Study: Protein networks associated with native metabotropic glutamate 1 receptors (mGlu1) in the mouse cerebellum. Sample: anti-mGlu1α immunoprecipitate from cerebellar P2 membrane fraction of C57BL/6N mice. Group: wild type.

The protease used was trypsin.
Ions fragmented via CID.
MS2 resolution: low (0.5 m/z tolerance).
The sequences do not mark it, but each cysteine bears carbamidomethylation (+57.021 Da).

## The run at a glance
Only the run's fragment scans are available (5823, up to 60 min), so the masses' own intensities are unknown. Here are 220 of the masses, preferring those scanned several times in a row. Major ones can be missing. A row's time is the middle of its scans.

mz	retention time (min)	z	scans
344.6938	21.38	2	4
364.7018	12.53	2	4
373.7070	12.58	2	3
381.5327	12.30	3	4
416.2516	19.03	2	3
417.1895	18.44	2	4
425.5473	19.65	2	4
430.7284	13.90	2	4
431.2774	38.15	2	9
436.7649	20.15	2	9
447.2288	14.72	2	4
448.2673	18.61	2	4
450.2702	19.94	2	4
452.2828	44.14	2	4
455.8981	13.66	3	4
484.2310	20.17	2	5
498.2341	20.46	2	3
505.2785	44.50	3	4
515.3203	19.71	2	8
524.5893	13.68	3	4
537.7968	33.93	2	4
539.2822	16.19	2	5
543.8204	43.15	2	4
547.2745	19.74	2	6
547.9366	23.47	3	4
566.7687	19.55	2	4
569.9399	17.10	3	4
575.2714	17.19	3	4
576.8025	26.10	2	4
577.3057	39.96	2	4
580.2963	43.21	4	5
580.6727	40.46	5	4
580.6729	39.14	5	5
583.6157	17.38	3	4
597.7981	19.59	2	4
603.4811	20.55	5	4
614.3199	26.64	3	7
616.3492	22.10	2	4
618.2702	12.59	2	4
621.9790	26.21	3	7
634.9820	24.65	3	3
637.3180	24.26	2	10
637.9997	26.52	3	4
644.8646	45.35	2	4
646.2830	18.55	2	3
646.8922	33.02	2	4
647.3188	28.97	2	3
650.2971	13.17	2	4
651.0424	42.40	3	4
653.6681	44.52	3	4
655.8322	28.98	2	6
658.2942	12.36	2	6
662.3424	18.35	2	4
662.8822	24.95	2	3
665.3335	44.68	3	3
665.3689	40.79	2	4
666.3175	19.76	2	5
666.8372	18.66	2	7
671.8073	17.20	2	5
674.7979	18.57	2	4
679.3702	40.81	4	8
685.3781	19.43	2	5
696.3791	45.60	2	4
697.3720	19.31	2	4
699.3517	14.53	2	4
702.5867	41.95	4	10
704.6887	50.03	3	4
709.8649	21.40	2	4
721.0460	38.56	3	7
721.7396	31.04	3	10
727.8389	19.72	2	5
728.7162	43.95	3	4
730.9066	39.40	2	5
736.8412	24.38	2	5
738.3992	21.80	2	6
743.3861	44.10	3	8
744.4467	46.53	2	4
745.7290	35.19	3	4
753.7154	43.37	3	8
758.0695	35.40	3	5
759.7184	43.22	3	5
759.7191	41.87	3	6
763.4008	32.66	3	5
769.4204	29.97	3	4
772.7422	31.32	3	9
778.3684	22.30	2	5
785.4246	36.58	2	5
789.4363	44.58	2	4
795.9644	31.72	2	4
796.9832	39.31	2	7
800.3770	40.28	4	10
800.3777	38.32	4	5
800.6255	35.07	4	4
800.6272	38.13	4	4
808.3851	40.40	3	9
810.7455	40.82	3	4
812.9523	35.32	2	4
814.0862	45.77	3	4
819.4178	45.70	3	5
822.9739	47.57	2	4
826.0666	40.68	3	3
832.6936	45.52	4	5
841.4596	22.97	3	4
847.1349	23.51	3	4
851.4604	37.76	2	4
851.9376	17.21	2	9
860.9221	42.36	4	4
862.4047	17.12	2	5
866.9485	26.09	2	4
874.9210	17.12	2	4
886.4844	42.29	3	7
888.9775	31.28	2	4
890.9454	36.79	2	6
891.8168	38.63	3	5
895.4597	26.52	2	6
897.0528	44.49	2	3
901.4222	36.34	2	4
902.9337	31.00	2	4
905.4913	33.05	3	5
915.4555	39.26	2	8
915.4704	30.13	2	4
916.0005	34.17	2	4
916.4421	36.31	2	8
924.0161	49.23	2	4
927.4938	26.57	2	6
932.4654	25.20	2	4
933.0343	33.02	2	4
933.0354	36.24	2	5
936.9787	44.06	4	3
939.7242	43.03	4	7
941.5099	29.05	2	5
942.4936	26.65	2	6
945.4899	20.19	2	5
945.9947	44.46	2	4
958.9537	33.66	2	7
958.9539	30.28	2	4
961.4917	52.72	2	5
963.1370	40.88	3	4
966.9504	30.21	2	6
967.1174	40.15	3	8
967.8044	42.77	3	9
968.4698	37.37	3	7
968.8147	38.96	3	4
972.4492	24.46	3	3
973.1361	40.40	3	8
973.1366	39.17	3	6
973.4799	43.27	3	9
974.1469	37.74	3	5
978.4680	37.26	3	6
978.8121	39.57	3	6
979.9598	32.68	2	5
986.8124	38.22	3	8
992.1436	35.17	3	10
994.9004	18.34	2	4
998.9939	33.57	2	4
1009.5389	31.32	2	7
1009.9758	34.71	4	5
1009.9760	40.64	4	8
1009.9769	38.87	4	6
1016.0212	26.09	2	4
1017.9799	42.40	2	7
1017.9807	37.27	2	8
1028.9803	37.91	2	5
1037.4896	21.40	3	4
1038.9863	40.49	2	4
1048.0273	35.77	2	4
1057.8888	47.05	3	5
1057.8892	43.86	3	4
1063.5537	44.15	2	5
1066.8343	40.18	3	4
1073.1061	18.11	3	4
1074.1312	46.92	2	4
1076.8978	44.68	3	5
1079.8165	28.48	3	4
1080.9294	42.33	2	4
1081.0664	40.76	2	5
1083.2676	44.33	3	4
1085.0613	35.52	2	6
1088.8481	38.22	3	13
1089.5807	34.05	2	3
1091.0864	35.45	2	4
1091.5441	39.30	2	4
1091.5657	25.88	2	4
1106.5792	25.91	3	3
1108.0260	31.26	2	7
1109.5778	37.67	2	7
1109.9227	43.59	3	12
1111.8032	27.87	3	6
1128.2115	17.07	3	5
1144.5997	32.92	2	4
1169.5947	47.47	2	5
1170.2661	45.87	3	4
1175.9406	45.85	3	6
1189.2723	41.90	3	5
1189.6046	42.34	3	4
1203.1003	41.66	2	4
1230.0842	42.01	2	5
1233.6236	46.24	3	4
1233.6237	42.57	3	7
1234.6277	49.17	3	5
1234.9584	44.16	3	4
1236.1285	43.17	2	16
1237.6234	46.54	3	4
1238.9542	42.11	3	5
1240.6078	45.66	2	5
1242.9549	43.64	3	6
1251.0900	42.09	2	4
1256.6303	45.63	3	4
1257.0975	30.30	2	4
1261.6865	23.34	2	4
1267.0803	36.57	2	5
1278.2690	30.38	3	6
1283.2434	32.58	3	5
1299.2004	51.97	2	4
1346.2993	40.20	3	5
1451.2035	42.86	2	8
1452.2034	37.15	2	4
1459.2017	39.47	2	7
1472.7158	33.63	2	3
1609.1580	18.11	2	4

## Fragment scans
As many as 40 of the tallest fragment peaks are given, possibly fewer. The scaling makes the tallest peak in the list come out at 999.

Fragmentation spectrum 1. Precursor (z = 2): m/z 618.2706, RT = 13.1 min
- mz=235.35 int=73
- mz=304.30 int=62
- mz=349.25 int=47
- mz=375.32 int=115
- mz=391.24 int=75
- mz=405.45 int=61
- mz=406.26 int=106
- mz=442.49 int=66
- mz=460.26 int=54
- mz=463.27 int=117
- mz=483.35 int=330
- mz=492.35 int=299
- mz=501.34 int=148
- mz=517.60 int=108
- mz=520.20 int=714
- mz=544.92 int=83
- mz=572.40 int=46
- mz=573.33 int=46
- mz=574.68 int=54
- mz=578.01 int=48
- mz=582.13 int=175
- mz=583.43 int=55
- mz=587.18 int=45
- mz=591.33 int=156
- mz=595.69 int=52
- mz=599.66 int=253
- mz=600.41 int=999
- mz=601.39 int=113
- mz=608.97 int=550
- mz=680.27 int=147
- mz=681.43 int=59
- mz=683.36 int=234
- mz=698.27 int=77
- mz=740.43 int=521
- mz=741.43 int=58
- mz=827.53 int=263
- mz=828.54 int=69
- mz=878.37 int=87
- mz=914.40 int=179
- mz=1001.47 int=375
Assignments:
- b(3)-18, 304.30
- y(3), 349.25
- b(4)-18, 391.24
- y(4), 406.26
- y(5), 463.27
- y(11)-18^2+, 492.35
- y(11)^2+, 501.34
- y(6), 520.20
- y(12)^2+, 544.92
- parent-18^2+, 608.97
- y(7), 683.36
- b(7)-18, 698.27
- y(8), 740.43
- y(8) 13C, 741.43
- y(9), 827.53
- y(9) 13C, 828.54
- y(10), 914.40
- y(11), 1001.47
Possible peptides:
1. FSSSSGYGGGSSR: 99%
Source protein: Keratin, type I cytoskeletal 9 (KRT9, P35527, Homo sapiens) (or a close relative), a common contaminant

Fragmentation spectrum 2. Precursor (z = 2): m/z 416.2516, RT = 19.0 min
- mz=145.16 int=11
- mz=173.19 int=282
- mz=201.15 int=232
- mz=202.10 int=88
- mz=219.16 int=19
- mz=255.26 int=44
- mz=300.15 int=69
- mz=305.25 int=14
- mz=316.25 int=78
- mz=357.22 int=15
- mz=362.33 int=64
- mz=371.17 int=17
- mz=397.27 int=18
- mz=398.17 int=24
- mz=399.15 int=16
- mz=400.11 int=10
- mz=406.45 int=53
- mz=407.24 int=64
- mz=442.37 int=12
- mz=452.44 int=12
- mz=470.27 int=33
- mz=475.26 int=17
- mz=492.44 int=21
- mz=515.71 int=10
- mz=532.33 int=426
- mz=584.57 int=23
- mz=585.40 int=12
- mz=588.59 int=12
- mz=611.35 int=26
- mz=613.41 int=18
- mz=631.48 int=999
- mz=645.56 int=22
Assignments:
- a(2), 173.19
- b(2), 201.15
- b(3), 300.15
- y(3), 305.25
- y(7)^2+, 316.25
- y(4), 362.33
- parent-18^2+, 407.24
- b(5), 470.27
- y(6), 532.33
- y(7), 631.48
Possible peptides:
1. SLVGLGGTK: 99%
Source protein: Keratin, type II cytoskeletal 2 epidermal (KRT2, P35908, Homo sapiens) (or a close relative), a common contaminant

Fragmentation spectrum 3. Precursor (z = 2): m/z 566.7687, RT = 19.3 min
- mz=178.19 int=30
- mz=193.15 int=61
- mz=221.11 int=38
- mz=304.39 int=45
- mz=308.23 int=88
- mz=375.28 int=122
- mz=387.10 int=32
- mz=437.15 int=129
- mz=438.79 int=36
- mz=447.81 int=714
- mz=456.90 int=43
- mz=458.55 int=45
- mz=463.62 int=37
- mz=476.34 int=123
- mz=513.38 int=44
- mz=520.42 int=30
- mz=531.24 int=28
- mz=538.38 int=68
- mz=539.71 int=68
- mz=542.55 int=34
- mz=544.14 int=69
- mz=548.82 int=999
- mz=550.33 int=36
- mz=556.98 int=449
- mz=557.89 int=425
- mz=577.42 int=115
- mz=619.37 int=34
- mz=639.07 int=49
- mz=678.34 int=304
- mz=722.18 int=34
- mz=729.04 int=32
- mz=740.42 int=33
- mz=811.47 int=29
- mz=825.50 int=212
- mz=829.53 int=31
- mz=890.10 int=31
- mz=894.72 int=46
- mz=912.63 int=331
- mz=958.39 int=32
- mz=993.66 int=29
Assignments:
- a(2), 193.15
- b(2), 221.11
- y(2), 304.39
- b(3), 308.23
- y(3), 375.28
- b(4)-18, 437.15
- y(8)-18^2+, 447.81
- y(8)^2+, 456.90
- y(4), 476.34
- y(5), 577.42
- y(6), 678.34
- b(7)-18, 740.42
- b(8)-18, 811.47
- y(7), 825.50
- b(8), 829.53
- y(8), 912.63
- b(9), 958.39
Possible peptides:
1. GYSFTTTAER: 99%
Source protein: Actin, cytoplasmic 2 (Actg1, P63260) (or a close relative)

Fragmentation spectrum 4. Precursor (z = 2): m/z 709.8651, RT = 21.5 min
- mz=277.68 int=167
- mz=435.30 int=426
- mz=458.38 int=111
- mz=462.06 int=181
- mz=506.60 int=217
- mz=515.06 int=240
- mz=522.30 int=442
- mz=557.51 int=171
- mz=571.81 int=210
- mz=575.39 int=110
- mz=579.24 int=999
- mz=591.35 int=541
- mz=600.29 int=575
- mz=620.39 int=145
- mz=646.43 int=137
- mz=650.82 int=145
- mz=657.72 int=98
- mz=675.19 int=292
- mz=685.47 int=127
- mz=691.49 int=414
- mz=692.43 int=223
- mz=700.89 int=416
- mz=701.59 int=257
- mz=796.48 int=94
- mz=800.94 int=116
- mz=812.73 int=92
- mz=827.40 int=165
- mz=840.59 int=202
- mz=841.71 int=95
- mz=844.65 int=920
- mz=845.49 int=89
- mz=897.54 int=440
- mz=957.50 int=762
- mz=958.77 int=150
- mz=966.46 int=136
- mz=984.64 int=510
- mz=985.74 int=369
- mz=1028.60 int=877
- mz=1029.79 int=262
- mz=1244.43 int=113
Assignments:
- y(3), 435.30
- b(5), 462.06
- y(9)^2+, 515.06
- y(4), 522.30
- b(6)-18, 557.51
- b(6), 575.39
- y(5), 579.24
- y(11)^2+, 600.29
- b(7)-18, 685.47
- parent-18^2+, 700.89
- y(7)-17, 827.40
- b(8), 840.59
- b(8) 13C, 841.71
- y(7), 844.65
- y(7) 13C, 845.49
- b(9), 897.54
- y(8), 957.50
- b(10)-18, 966.46
- b(10), 984.64
- b(10) 13C, 985.74
- y(9), 1028.60
- y(9) 13C, 1029.79
- b(12), 1244.43
Possible peptides:
1. GYGIALQHGSPYR: 99%
Source protein: Glutamate receptor ionotropic, delta-2 (Grid2, Q61625) (or a close relative)

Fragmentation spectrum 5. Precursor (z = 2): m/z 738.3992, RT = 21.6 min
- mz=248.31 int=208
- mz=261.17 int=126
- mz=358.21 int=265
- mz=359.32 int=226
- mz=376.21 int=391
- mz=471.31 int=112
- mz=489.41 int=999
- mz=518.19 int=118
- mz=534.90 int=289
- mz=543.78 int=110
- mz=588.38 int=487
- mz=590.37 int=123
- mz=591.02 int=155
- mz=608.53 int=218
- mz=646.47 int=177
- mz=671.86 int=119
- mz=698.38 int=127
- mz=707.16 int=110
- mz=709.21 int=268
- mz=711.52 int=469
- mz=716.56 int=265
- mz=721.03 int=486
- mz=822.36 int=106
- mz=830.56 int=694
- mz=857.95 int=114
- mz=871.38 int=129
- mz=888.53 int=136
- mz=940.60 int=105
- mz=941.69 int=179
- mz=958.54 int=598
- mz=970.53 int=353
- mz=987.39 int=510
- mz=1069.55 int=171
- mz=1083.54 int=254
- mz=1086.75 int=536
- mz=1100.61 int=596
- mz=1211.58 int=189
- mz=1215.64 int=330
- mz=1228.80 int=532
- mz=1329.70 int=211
Assignments:
- y(2), 248.31
- b(2), 261.17
- y(3)-18, 358.21
- y(3), 376.21
- y(4), 489.41
- b(4), 518.19
- y(9)-18^2+, 534.90
- y(9)^2+, 543.78
- y(5), 588.38
- y(10)^2+, 608.53
- b(5), 646.47
- y(6)-18, 698.38
- y(6), 716.56
- y(7), 830.56
- b(7)-17, 871.38
- b(7), 888.53
- y(8)-18, 940.60
- y(8)-17, 941.69
- y(8), 958.54
- b(8)-17, 970.53
- b(8), 987.39
- y(9)-17, 1069.55
- b(9)-17, 1083.54
- y(9), 1086.75
- b(9), 1100.61
- b(10)-17, 1211.58
- y(10), 1215.64
- b(10), 1228.80
- b(11), 1329.70
Possible peptides:
1. FLEQQNQVLQTK: 99%
Source protein: Keratin, type II cytoskeletal 1 (KRT1, P04264, Homo sapiens) (or a close relative), a common contaminant

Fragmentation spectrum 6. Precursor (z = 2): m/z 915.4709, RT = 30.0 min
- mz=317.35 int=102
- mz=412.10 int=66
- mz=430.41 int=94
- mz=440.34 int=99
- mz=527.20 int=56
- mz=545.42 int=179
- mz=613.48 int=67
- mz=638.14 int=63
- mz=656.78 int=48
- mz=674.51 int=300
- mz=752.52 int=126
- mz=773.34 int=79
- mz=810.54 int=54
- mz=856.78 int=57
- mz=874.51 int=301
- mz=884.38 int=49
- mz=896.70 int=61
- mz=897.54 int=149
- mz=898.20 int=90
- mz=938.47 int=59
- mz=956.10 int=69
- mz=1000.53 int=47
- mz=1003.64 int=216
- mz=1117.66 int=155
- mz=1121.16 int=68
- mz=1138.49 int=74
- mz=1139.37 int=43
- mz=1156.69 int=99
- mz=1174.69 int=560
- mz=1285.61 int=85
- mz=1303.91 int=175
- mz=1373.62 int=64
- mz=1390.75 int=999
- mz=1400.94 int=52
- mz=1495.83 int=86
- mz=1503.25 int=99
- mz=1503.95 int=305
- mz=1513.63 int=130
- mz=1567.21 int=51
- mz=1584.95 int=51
Assignments:
- y(3), 317.35
- y(4), 430.41
- b(5), 440.34
- y(5), 545.42
- y(6), 674.51
- y(14)^2+, 752.52
- y(7), 773.34
- b(9)-17, 810.54
- y(8), 874.51
- b(10)-18, 938.47
- y(9), 1003.64
- y(10), 1117.66
- b(12)-18, 1138.49
- b(12)-18 13C, 1139.37
- b(12), 1156.69
- y(11), 1174.69
- b(13) or y(12)-18, 1285.61
- y(12), 1303.91
- y(13)-17, 1373.62
- y(13), 1390.75
- b(14), 1400.94
- b(15)-18, 1495.83
- y(14), 1503.95
- b(15), 1513.63
- b(16), 1584.95
Possible peptides:
1. GVGIISEGNETVEDIAAR: 99%
Source protein: Sodium/potassium-transporting ATPase subunit alpha-3 (Atp1a3, Q6PIC6) (or a close relative)

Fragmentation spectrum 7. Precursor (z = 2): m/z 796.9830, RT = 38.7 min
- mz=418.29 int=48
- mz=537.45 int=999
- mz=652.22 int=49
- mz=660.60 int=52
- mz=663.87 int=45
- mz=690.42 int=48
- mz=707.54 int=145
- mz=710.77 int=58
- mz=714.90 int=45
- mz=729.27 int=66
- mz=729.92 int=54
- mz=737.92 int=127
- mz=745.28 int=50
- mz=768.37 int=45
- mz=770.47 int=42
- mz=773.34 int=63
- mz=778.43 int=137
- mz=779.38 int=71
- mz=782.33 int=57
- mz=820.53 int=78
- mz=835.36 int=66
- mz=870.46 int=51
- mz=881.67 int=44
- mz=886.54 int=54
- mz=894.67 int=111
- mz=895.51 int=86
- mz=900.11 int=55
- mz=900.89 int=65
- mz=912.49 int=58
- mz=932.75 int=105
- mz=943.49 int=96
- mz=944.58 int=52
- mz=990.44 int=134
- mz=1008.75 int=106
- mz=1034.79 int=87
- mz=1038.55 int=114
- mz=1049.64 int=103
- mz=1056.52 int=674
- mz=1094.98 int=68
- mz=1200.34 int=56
Assignments:
- y(5), 537.45
- y(7)-17, 690.42
- y(7), 707.54
- b(7), 773.34
- y(8), 820.53
- b(8), 886.54
- b(9), 943.49
- b(9) 13C, 944.58
- y(10), 1034.79
- b(10)-18, 1038.55
- b(10), 1056.52
Possible peptides:
1. LLGQFTLIGIPPAPR: 90%
Source protein: Stress-70 protein, mitochondrial (Hspa9, P38647)

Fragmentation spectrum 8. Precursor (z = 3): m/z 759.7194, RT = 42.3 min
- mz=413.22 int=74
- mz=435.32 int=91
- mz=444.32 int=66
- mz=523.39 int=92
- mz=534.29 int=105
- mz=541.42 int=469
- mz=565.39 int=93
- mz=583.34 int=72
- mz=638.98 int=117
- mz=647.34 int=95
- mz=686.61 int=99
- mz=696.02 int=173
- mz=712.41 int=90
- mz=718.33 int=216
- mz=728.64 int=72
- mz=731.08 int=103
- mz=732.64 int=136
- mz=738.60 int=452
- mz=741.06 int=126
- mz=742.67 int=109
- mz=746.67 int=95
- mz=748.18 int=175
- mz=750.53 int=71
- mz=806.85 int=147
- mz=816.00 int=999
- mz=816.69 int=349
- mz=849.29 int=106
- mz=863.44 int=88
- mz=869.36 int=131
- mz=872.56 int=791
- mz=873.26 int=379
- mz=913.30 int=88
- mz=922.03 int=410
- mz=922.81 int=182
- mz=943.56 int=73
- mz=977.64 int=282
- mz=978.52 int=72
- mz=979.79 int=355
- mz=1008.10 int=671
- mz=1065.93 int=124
Assignments:
- b(4), 435.32
- y(4), 444.32
- y(5)-18, 523.39
- b(5), 534.29
- y(5), 541.42
- y(10)^2+, 565.39
- y(11)^2+, 638.98
- b(6), 647.34
- y(12)-18^2+, 686.61
- y(13)^2+, 731.08
- y(14)-18^2+, 750.53
- y(15)^2+, 816.00
- b(16)^2+, 869.36
- y(16)^2+, 872.56
- y(17)-18^2+, 913.30
- y(17)^2+, 922.03
- y(8), 943.56
- y(18)^2+, 979.79
- y(19)^2+, 1008.10
- y(20)^2+ or b(20)^2+, 1065.93
Possible peptides:
1. M(ox)DGDVIIGALFSVHHQPPAEK: 99%
Source protein: Metabotropic glutamate receptor 1 (Grm1, P97772)

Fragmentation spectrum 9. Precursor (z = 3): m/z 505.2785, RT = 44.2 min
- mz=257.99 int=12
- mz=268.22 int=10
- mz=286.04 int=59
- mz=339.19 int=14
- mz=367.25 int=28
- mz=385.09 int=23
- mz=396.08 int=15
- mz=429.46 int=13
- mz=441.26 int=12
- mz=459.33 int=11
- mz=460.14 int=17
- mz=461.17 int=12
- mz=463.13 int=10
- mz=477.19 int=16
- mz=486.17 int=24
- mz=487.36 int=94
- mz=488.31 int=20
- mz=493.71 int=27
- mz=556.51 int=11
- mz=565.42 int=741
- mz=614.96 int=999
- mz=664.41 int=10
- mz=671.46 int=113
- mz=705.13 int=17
Assignments:
- b(3), 286.04
- b(4)-18, 367.25
- b(4), 385.09
- y(10)^2+, 565.42
- y(11)^2+, 614.96
- y(12)^2+, 671.46
Possible peptides:
1. DGIVPFLQVFGHGK: 60%
Source protein: Solute carrier family 12 member 5 (Slc12a5, Q91V14), if the peptide is right

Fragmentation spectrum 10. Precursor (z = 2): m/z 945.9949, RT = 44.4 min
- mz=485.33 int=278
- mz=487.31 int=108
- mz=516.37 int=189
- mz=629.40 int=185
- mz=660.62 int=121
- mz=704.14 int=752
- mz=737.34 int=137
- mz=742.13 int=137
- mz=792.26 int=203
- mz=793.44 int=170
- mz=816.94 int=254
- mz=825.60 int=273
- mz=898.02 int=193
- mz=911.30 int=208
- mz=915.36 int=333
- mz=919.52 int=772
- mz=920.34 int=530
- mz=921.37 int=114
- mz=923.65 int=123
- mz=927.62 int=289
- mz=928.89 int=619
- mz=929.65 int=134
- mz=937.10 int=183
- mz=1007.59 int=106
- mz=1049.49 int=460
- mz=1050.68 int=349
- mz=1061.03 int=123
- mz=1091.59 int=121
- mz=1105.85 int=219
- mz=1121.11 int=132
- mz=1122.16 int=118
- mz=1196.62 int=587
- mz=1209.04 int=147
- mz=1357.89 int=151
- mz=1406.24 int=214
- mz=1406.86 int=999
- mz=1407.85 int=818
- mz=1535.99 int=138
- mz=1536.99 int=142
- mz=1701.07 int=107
Assignments:
- b(4), 485.33
- y(4), 516.37
- y(5), 629.40
- y(11)^2+, 704.14
- y(6), 792.26
- parent-18^2+, 937.10
- y(8), 1049.49
- y(8) 13C, 1050.68
- y(9), 1196.62
- b(11)-18, 1357.89
- y(11), 1406.86
- y(11) 13C, 1407.85
- y(12), 1535.99
- y(12) 13C, 1536.99
Possible peptides:
1. QNLEPLFEQYINNLR: 99%
Source protein: Keratin, type II cytoskeletal 6A (KRT6A, P02538, Homo sapiens) (or a close relative), a common contaminant

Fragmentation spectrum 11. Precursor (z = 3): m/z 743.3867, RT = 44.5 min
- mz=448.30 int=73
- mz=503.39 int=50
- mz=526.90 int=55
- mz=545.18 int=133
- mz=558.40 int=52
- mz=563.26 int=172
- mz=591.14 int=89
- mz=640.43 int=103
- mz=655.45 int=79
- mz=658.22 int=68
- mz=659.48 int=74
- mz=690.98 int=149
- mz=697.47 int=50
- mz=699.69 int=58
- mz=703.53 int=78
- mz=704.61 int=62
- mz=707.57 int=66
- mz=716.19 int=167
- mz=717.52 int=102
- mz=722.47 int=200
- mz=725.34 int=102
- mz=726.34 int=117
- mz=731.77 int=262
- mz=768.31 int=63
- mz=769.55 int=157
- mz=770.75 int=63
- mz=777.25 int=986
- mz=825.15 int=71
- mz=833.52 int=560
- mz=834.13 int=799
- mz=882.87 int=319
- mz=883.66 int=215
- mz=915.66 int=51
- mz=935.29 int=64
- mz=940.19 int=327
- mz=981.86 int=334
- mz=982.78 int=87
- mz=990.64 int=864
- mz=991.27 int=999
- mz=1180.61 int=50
Assignments:
- y(4), 503.39
- y(9)^2+, 526.90
- b(5), 563.26
- y(11)^2+, 591.14
- y(5), 640.43
- b(6)-17, 659.48
- y(13)^2+, 690.98
- y(6), 769.55
- y(15)^2+, 777.25
- y(16)^2+, 833.52
- y(17)^2+ or y(7), 882.87
- y(18)^2+, 940.19
- y(8), 981.86
- y(8) 13C, 982.78
- y(19)^2+, 990.64
- y(11), 1180.61
Possible peptides:
1. TM(ox)TNVLGDSIGAAVIEHLSQR: 99%
Source protein: Excitatory amino acid transporter 4 (Slc1a6, O35544)

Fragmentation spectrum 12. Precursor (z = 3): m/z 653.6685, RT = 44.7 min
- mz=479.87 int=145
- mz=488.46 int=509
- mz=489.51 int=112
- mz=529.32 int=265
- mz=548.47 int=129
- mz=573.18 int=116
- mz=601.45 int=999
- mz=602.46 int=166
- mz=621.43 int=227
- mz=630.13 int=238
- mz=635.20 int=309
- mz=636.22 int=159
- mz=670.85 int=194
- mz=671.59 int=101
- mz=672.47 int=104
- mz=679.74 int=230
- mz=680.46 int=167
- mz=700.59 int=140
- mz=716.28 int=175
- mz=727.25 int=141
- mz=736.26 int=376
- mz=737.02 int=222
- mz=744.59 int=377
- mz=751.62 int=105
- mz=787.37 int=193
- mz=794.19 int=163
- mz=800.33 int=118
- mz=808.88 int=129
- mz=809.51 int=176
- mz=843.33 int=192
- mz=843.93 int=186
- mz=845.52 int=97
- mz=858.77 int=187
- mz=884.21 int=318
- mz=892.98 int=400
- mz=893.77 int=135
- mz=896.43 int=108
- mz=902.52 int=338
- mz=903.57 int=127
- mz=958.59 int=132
Assignments:
- b(9)^2+, 479.87
- y(4), 488.46
- y(4) 13C, 489.51
- b(10)^2+, 529.32
- y(5), 601.45
- y(5) 13C, 602.46
- b(13)^2+, 679.74
- y(6), 700.59
- b(7), 716.28
- b(14)^2+, 736.26
- y(7), 787.37
- b(15)^2+, 794.19
- b(8), 845.52
- b(17)-18^2+, 884.21
- b(17)^2+, 892.98
- y(8), 902.52
- y(8) 13C, 903.57
- b(9), 958.59
Possible peptides:
1. GHYTEGAELVDSVLDVVR: 99%
Source protein: Tubulin beta-4B chain (Tubb4b, P68372) (or a close relative)

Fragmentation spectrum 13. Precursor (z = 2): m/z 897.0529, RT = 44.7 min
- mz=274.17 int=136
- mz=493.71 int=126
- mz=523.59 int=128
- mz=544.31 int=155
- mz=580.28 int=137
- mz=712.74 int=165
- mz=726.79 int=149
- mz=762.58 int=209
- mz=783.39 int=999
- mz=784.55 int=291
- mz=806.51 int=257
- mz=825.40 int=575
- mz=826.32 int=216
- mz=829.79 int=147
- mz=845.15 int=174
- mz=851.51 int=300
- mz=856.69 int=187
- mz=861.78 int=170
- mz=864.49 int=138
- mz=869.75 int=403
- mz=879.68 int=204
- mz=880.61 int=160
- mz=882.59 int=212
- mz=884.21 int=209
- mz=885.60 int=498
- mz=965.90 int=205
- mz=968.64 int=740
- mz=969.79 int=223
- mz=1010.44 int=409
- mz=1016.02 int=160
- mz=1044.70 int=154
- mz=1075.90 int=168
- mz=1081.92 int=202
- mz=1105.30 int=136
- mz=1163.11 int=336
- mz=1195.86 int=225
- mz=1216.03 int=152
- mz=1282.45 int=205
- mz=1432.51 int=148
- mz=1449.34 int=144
Assignments:
- b(7)-18, 580.28
- y(16)^2+, 762.58
- y(7), 783.39
- y(7) 13C, 784.55
- b(10), 825.40
- b(10) 13C, 826.32
- b(11)-18, 864.49
- b(11), 882.59
- y(9), 968.64
- y(9) 13C, 969.79
- b(12), 1010.44
- y(10), 1081.92
- y(12), 1195.86
Possible peptides:
1. VAVLGASGGIGQPLSLLLK: 90%
Source protein: Malate dehydrogenase, mitochondrial (Mdh2, P08249)

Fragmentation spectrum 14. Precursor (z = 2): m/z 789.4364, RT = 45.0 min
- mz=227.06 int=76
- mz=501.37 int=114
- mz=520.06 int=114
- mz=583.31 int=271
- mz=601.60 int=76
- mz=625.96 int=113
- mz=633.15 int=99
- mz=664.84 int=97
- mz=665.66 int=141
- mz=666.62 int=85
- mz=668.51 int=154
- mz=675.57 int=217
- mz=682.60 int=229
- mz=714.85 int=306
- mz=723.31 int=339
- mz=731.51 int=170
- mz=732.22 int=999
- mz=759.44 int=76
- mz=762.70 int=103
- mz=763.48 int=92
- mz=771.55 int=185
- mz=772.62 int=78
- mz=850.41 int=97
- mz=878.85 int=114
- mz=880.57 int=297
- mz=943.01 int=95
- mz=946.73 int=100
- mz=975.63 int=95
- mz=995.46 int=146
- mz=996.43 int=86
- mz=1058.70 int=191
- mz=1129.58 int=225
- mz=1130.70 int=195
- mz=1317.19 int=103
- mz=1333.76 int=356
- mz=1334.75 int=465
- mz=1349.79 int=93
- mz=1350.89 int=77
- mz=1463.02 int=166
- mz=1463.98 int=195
Assignments:
- y(2)-18, 227.06
- y(5), 520.06
- b(5), 583.31
- y(6), 633.15
- b(13)^2+, 732.22
- y(9), 995.46
- y(9) 13C, 996.43
- b(9), 1058.70
- b(10), 1129.58
- b(10) 13C, 1130.70
- b(12), 1333.76
- b(13), 1463.02
Possible peptides:
1. LKEIVTNFLAGFEP: 90%
Source protein: ATP synthase F(1) complex subunit alpha, mitochondrial (Atp5f1a, Q03265)

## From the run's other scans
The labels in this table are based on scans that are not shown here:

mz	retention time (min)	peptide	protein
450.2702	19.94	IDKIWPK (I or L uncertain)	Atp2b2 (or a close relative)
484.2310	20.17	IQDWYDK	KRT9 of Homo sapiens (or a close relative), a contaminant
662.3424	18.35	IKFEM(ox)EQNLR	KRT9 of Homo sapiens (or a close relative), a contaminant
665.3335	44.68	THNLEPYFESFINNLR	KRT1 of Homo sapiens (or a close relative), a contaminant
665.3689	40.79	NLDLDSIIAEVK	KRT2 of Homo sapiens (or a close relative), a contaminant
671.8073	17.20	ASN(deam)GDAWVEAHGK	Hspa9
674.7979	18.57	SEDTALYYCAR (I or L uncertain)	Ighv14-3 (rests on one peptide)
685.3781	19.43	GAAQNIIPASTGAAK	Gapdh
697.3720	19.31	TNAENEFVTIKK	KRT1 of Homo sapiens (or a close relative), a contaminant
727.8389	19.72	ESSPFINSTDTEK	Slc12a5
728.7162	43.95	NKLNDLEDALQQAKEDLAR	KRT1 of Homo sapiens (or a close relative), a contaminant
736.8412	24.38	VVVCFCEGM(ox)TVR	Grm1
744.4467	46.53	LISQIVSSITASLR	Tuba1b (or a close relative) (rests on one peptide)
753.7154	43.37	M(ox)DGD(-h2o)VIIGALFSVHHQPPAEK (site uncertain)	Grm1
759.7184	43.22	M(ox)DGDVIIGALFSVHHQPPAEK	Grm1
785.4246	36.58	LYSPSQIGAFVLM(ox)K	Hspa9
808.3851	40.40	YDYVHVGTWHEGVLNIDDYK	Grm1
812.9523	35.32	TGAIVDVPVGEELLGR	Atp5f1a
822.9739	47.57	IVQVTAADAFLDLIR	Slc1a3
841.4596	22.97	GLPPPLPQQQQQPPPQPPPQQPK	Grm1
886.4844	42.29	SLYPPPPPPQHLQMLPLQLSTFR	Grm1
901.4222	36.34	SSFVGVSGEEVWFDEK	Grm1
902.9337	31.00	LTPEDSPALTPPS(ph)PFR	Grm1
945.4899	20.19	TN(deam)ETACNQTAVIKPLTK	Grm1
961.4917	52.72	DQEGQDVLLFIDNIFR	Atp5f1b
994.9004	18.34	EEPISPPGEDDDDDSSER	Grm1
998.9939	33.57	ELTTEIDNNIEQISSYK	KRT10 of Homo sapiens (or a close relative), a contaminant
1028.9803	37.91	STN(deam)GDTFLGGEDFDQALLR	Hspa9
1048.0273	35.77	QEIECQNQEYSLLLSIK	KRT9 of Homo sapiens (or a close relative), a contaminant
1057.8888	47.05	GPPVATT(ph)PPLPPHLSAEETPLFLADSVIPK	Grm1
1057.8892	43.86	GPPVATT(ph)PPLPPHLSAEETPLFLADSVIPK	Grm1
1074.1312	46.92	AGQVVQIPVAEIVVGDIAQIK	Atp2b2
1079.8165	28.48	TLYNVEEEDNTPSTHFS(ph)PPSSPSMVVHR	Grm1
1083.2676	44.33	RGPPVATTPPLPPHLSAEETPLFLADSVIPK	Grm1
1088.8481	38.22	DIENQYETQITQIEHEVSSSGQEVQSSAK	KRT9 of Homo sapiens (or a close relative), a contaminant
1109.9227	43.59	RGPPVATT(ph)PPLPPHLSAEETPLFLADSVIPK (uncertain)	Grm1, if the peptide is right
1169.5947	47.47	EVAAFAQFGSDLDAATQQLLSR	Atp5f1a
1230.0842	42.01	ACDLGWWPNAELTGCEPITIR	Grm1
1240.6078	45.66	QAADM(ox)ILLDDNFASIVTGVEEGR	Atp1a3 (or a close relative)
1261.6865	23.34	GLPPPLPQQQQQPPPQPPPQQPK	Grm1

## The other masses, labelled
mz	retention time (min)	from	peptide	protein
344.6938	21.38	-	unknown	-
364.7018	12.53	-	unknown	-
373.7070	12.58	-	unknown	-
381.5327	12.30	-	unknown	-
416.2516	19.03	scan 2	SLVGLGGTK	KRT2 of Homo sapiens (or a close relative), a contaminant
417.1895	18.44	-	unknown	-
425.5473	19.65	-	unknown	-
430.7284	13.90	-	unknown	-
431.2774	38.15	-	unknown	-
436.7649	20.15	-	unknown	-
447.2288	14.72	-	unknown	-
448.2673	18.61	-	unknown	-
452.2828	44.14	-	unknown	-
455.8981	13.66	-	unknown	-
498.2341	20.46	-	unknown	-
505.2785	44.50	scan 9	DGIVPFLQVFGHGK (uncertain)	Slc12a5, if the peptide is right
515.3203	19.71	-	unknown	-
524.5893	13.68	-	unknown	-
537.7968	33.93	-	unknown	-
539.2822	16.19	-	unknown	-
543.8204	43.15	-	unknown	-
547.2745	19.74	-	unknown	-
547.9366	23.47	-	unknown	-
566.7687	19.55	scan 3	GYSFTTTAER	Actg1 (or a close relative)
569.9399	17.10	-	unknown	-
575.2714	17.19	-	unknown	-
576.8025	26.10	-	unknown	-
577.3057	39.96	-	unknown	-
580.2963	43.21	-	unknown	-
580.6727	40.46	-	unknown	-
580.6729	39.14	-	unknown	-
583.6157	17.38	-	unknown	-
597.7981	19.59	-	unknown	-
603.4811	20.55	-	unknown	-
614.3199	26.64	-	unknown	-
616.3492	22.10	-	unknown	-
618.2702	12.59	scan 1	FSSSSGYGGGSSR	KRT9 of Homo sapiens (or a close relative), a contaminant
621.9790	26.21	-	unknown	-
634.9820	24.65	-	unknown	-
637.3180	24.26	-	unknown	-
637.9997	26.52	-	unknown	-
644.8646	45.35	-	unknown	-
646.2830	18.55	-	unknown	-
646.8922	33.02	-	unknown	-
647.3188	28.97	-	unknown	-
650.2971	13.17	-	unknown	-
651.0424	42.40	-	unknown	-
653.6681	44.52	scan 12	GHYTEGAELVDSVLDVVR	Tubb4b (or a close relative)
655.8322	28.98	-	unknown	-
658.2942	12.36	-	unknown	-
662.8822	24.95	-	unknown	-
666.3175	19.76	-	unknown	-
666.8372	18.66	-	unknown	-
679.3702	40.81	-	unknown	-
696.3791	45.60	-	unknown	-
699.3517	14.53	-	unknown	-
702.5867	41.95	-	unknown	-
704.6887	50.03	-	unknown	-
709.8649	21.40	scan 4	GYGIALQHGSPYR	Grid2 (or a close relative)
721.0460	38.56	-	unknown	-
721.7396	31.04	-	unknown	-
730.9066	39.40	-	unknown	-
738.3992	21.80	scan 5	FLEQQNQVLQTK	KRT1 of Homo sapiens (or a close relative), a contaminant
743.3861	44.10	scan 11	TM(ox)TNVLGDSIGAAVIEHLSQR	Slc1a6
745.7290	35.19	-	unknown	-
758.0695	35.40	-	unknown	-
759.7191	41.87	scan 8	M(ox)DGDVIIGALFSVHHQPPAEK	Grm1
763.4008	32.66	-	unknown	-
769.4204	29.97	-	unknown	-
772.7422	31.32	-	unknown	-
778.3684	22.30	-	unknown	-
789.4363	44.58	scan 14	LKEIVTNFLAGFEP	Atp5f1a
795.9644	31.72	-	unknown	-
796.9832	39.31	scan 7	LLGQFTLIGIPPAPR	Hspa9
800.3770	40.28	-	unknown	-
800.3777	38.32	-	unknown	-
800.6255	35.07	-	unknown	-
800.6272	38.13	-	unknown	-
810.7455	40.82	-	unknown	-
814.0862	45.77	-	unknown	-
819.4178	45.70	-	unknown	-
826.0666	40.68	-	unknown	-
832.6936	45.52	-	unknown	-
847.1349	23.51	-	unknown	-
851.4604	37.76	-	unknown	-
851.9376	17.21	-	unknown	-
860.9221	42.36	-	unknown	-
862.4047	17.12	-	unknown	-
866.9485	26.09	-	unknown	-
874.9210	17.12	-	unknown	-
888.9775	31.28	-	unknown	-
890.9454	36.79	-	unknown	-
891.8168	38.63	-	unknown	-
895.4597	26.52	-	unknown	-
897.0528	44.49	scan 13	VAVLGASGGIGQPLSLLLK	Mdh2
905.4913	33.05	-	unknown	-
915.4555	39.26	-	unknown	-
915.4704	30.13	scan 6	GVGIISEGNETVEDIAAR	Atp1a3 (or a close relative)
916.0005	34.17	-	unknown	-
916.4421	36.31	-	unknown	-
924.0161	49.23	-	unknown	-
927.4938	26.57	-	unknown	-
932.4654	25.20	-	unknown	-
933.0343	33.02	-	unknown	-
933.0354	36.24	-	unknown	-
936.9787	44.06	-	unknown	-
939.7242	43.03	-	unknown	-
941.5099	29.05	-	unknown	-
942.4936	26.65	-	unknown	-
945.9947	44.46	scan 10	QNLEPLFEQYINNLR	KRT6A of Homo sapiens (or a close relative), a contaminant
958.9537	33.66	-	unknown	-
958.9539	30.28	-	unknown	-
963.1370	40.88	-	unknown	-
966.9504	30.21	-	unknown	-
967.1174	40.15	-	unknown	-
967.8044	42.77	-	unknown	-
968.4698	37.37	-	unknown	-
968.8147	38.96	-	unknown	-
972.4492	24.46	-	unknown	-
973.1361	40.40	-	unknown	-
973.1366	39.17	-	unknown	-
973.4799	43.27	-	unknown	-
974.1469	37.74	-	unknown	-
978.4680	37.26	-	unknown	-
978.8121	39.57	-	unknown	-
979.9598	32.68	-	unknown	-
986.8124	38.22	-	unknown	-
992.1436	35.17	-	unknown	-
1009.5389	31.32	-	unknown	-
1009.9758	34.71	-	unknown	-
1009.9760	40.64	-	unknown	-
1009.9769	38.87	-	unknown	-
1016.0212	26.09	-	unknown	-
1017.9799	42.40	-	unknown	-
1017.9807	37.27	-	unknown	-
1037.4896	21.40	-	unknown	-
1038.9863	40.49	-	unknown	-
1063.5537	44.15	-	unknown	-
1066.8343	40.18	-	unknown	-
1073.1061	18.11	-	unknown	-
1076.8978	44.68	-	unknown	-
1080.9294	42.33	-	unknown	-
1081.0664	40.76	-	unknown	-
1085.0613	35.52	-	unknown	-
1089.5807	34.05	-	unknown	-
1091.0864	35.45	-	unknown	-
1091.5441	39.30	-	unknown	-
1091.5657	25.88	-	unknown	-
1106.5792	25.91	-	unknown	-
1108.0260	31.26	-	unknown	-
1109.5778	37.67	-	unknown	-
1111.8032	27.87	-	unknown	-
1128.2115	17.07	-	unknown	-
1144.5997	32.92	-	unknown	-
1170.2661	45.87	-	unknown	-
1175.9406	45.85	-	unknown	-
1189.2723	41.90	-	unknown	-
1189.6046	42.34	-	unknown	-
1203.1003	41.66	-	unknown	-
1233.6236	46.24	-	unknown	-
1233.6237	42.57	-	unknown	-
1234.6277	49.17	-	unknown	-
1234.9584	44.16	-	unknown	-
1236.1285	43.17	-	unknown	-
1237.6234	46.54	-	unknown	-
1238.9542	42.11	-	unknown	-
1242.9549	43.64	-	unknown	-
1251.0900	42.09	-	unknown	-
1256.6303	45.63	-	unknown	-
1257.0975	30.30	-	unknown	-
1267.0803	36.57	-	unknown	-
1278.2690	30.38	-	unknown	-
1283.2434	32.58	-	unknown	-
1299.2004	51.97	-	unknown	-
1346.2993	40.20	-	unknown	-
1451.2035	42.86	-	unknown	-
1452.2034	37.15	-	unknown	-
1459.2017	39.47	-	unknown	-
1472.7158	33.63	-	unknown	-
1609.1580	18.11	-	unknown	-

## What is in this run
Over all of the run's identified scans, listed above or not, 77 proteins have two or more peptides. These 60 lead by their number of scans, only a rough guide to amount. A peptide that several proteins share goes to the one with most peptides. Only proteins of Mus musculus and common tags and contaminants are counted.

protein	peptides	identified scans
Metabotropic glutamate receptor 1 (Grm1, P97772)	43	193
Keratin, type II cytoskeletal 1 (KRT1, P04264, Homo sapiens), a common contaminant	35	77
Stress-70 protein, mitochondrial (Hspa9, P38647)	28	64
Keratin, type I cytoskeletal 9 (KRT9, P35527, Homo sapiens), a common contaminant	20	62
Keratin, type I cytoskeletal 10 (KRT10, P13645, Homo sapiens), a common contaminant	28	54
Sodium/potassium-transporting ATPase subunit alpha-3 (Atp1a3, Q6PIC6)	28	46
Solute carrier family 12 member 5 (Slc12a5, Q91V14)	18	35
Plasma membrane calcium-transporting ATPase 2 (Atp2b2, Q9R0K7)	25	34
Keratin, type II cytoskeletal 2 epidermal (KRT2, P35908, Homo sapiens), a common contaminant	22	34
ATP synthase F(1) complex subunit alpha, mitochondrial (Atp5f1a, Q03265)	13	24
Inositol 1,4,5-trisphosphate-gated calcium channel ITPR1 (Itpr1, P11881)	18	22
Dynamin-1 (Dnm1, P39053)	18	21
Keratin, type II cytoskeletal 6A (KRT6A, P02538, Homo sapiens), a common contaminant	10	20
ATP synthase F(1) complex catalytic subunit beta, mitochondrial (Atp5f1b, P56480)	10	17
Tubulin beta-4B chain (Tubb4b, P68372)	9	17
Heat shock cognate 71 kDa protein (Hspa8, P63017)	10	15
Excitatory amino acid transporter 1 (Slc1a3, P56564)	4	15
Keratin, type I cytoskeletal 14 (KRT14, P02533, Homo sapiens), a common contaminant	12	14
Actin, cytoplasmic 2 (Actg1, P63260) (or a close relative)	9	14
ADP/ATP translocase 1 (Slc25a4, P48962)	9	14
Glutamate receptor ionotropic, delta-2 (Grid2, Q61625)	8	14
Excitatory amino acid transporter 4 (Slc1a6, O35544)	6	14
Tubulin alpha-1A chain (Tuba1a, P68369) (or a close relative)	9	13
Trypsin (P00761, Sus scrofa), a common contaminant	4	13
Guanine nucleotide-binding protein G(o) subunit alpha (Gnao1, P18872)	10	12
Albumin (ALB, P02769, Bos taurus), a common contaminant	10	12
ENSMUSG00000076577 protein (Igkv8-30, Q52L64)	5	12
Sodium/potassium-transporting ATPase subunit alpha-2 (Atp1a2, Q6PIE5)	10	11
Calcium/calmodulin-dependent protein kinase type II subunit beta (Camk2b, P28652)	9	11
Guanine nucleotide-binding protein G(I)/G(S)/G(T) subunit beta-1 (Gnb1, P62874)	7	10
Isoform 4 of Myelin basic protein (Mbp, P04370-4)	6	10
Sodium-driven chloride bicarbonate exchanger (Slc4a10, Q5DTL9)	5	10
Protein kinase C gamma type (Prkcg, P63318)	7	9
Malate dehydrogenase, mitochondrial (Mdh2, P08249)	6	8
Glyceraldehyde-3-phosphate dehydrogenase (Gapdh, P16858)	5	8
Ighg protein (Ighg, Q8R3H6)	5	8
2',3'-cyclic-nucleotide 3'-phosphodiesterase (Cnp, P16330)	6	7
Keratin, type II cytoskeletal 5 (KRT5, P13647, Homo sapiens), a common contaminant	5	6
Sodium/potassium-transporting ATPase subunit alpha-1 (Atp1a1, Q8VDN2)	5	5
ADP/ATP translocase 2 (Slc25a5, P51881)	5	5
Sodium/potassium-transporting ATPase subunit beta-1 (Atp1b1, P14094)	5	5
Homer protein homolog 3 (Homer3, Q99JP6)	5	5
ATP synthase F(1) complex subunit gamma, mitochondrial (Atp5f1c, Q91VR2)	5	5
Keratin, type I cytoskeletal 16 (KRT16, P08779, Homo sapiens), a common contaminant	5	5
Myelin proteolipid protein (Plp1, P60202)	4	5
Ankyrin-1 (Ank1, Q02357)	4	5
Hornerin (HRNR, Q86YZ3, Homo sapiens), a common contaminant	2	5
Aspartate aminotransferase, mitochondrial (Got2, P05202)	4	4
Sodium/potassium-transporting ATPase subunit beta-2 (Atp1b2, P14231)	4	4
BTB/POZ domain-containing protein KCTD12 (Kctd12, Q6WVG3)	4	4
Rho guanine nucleotide exchange factor 33 (Arhgef33, Q8BW86)	4	4
Syntaxin-1B (Stx1b, P61264)	4	4
Elongation factor Tu, mitochondrial (Tufm, Q8BFR5)	3	4
Creatine kinase B-type (Ckb, Q04447)	3	4
Solute carrier family 25 member 3 (Slc25a3, Q8VEM8)	3	4
Protein VAC14 homolog (Vac14, Q80WQ2)	3	4
A-type voltage-gated potassium channel KCND3 (Kcnd3, Q9Z0V1)	2	4
Excitatory amino acid transporter 2 (Slc1a2, P43006)	2	4
MAb 44B1 heavy chain (HC, A0A0E4B366)	2	4
14-3-3 protein gamma (Ywhag, P61982)	3	3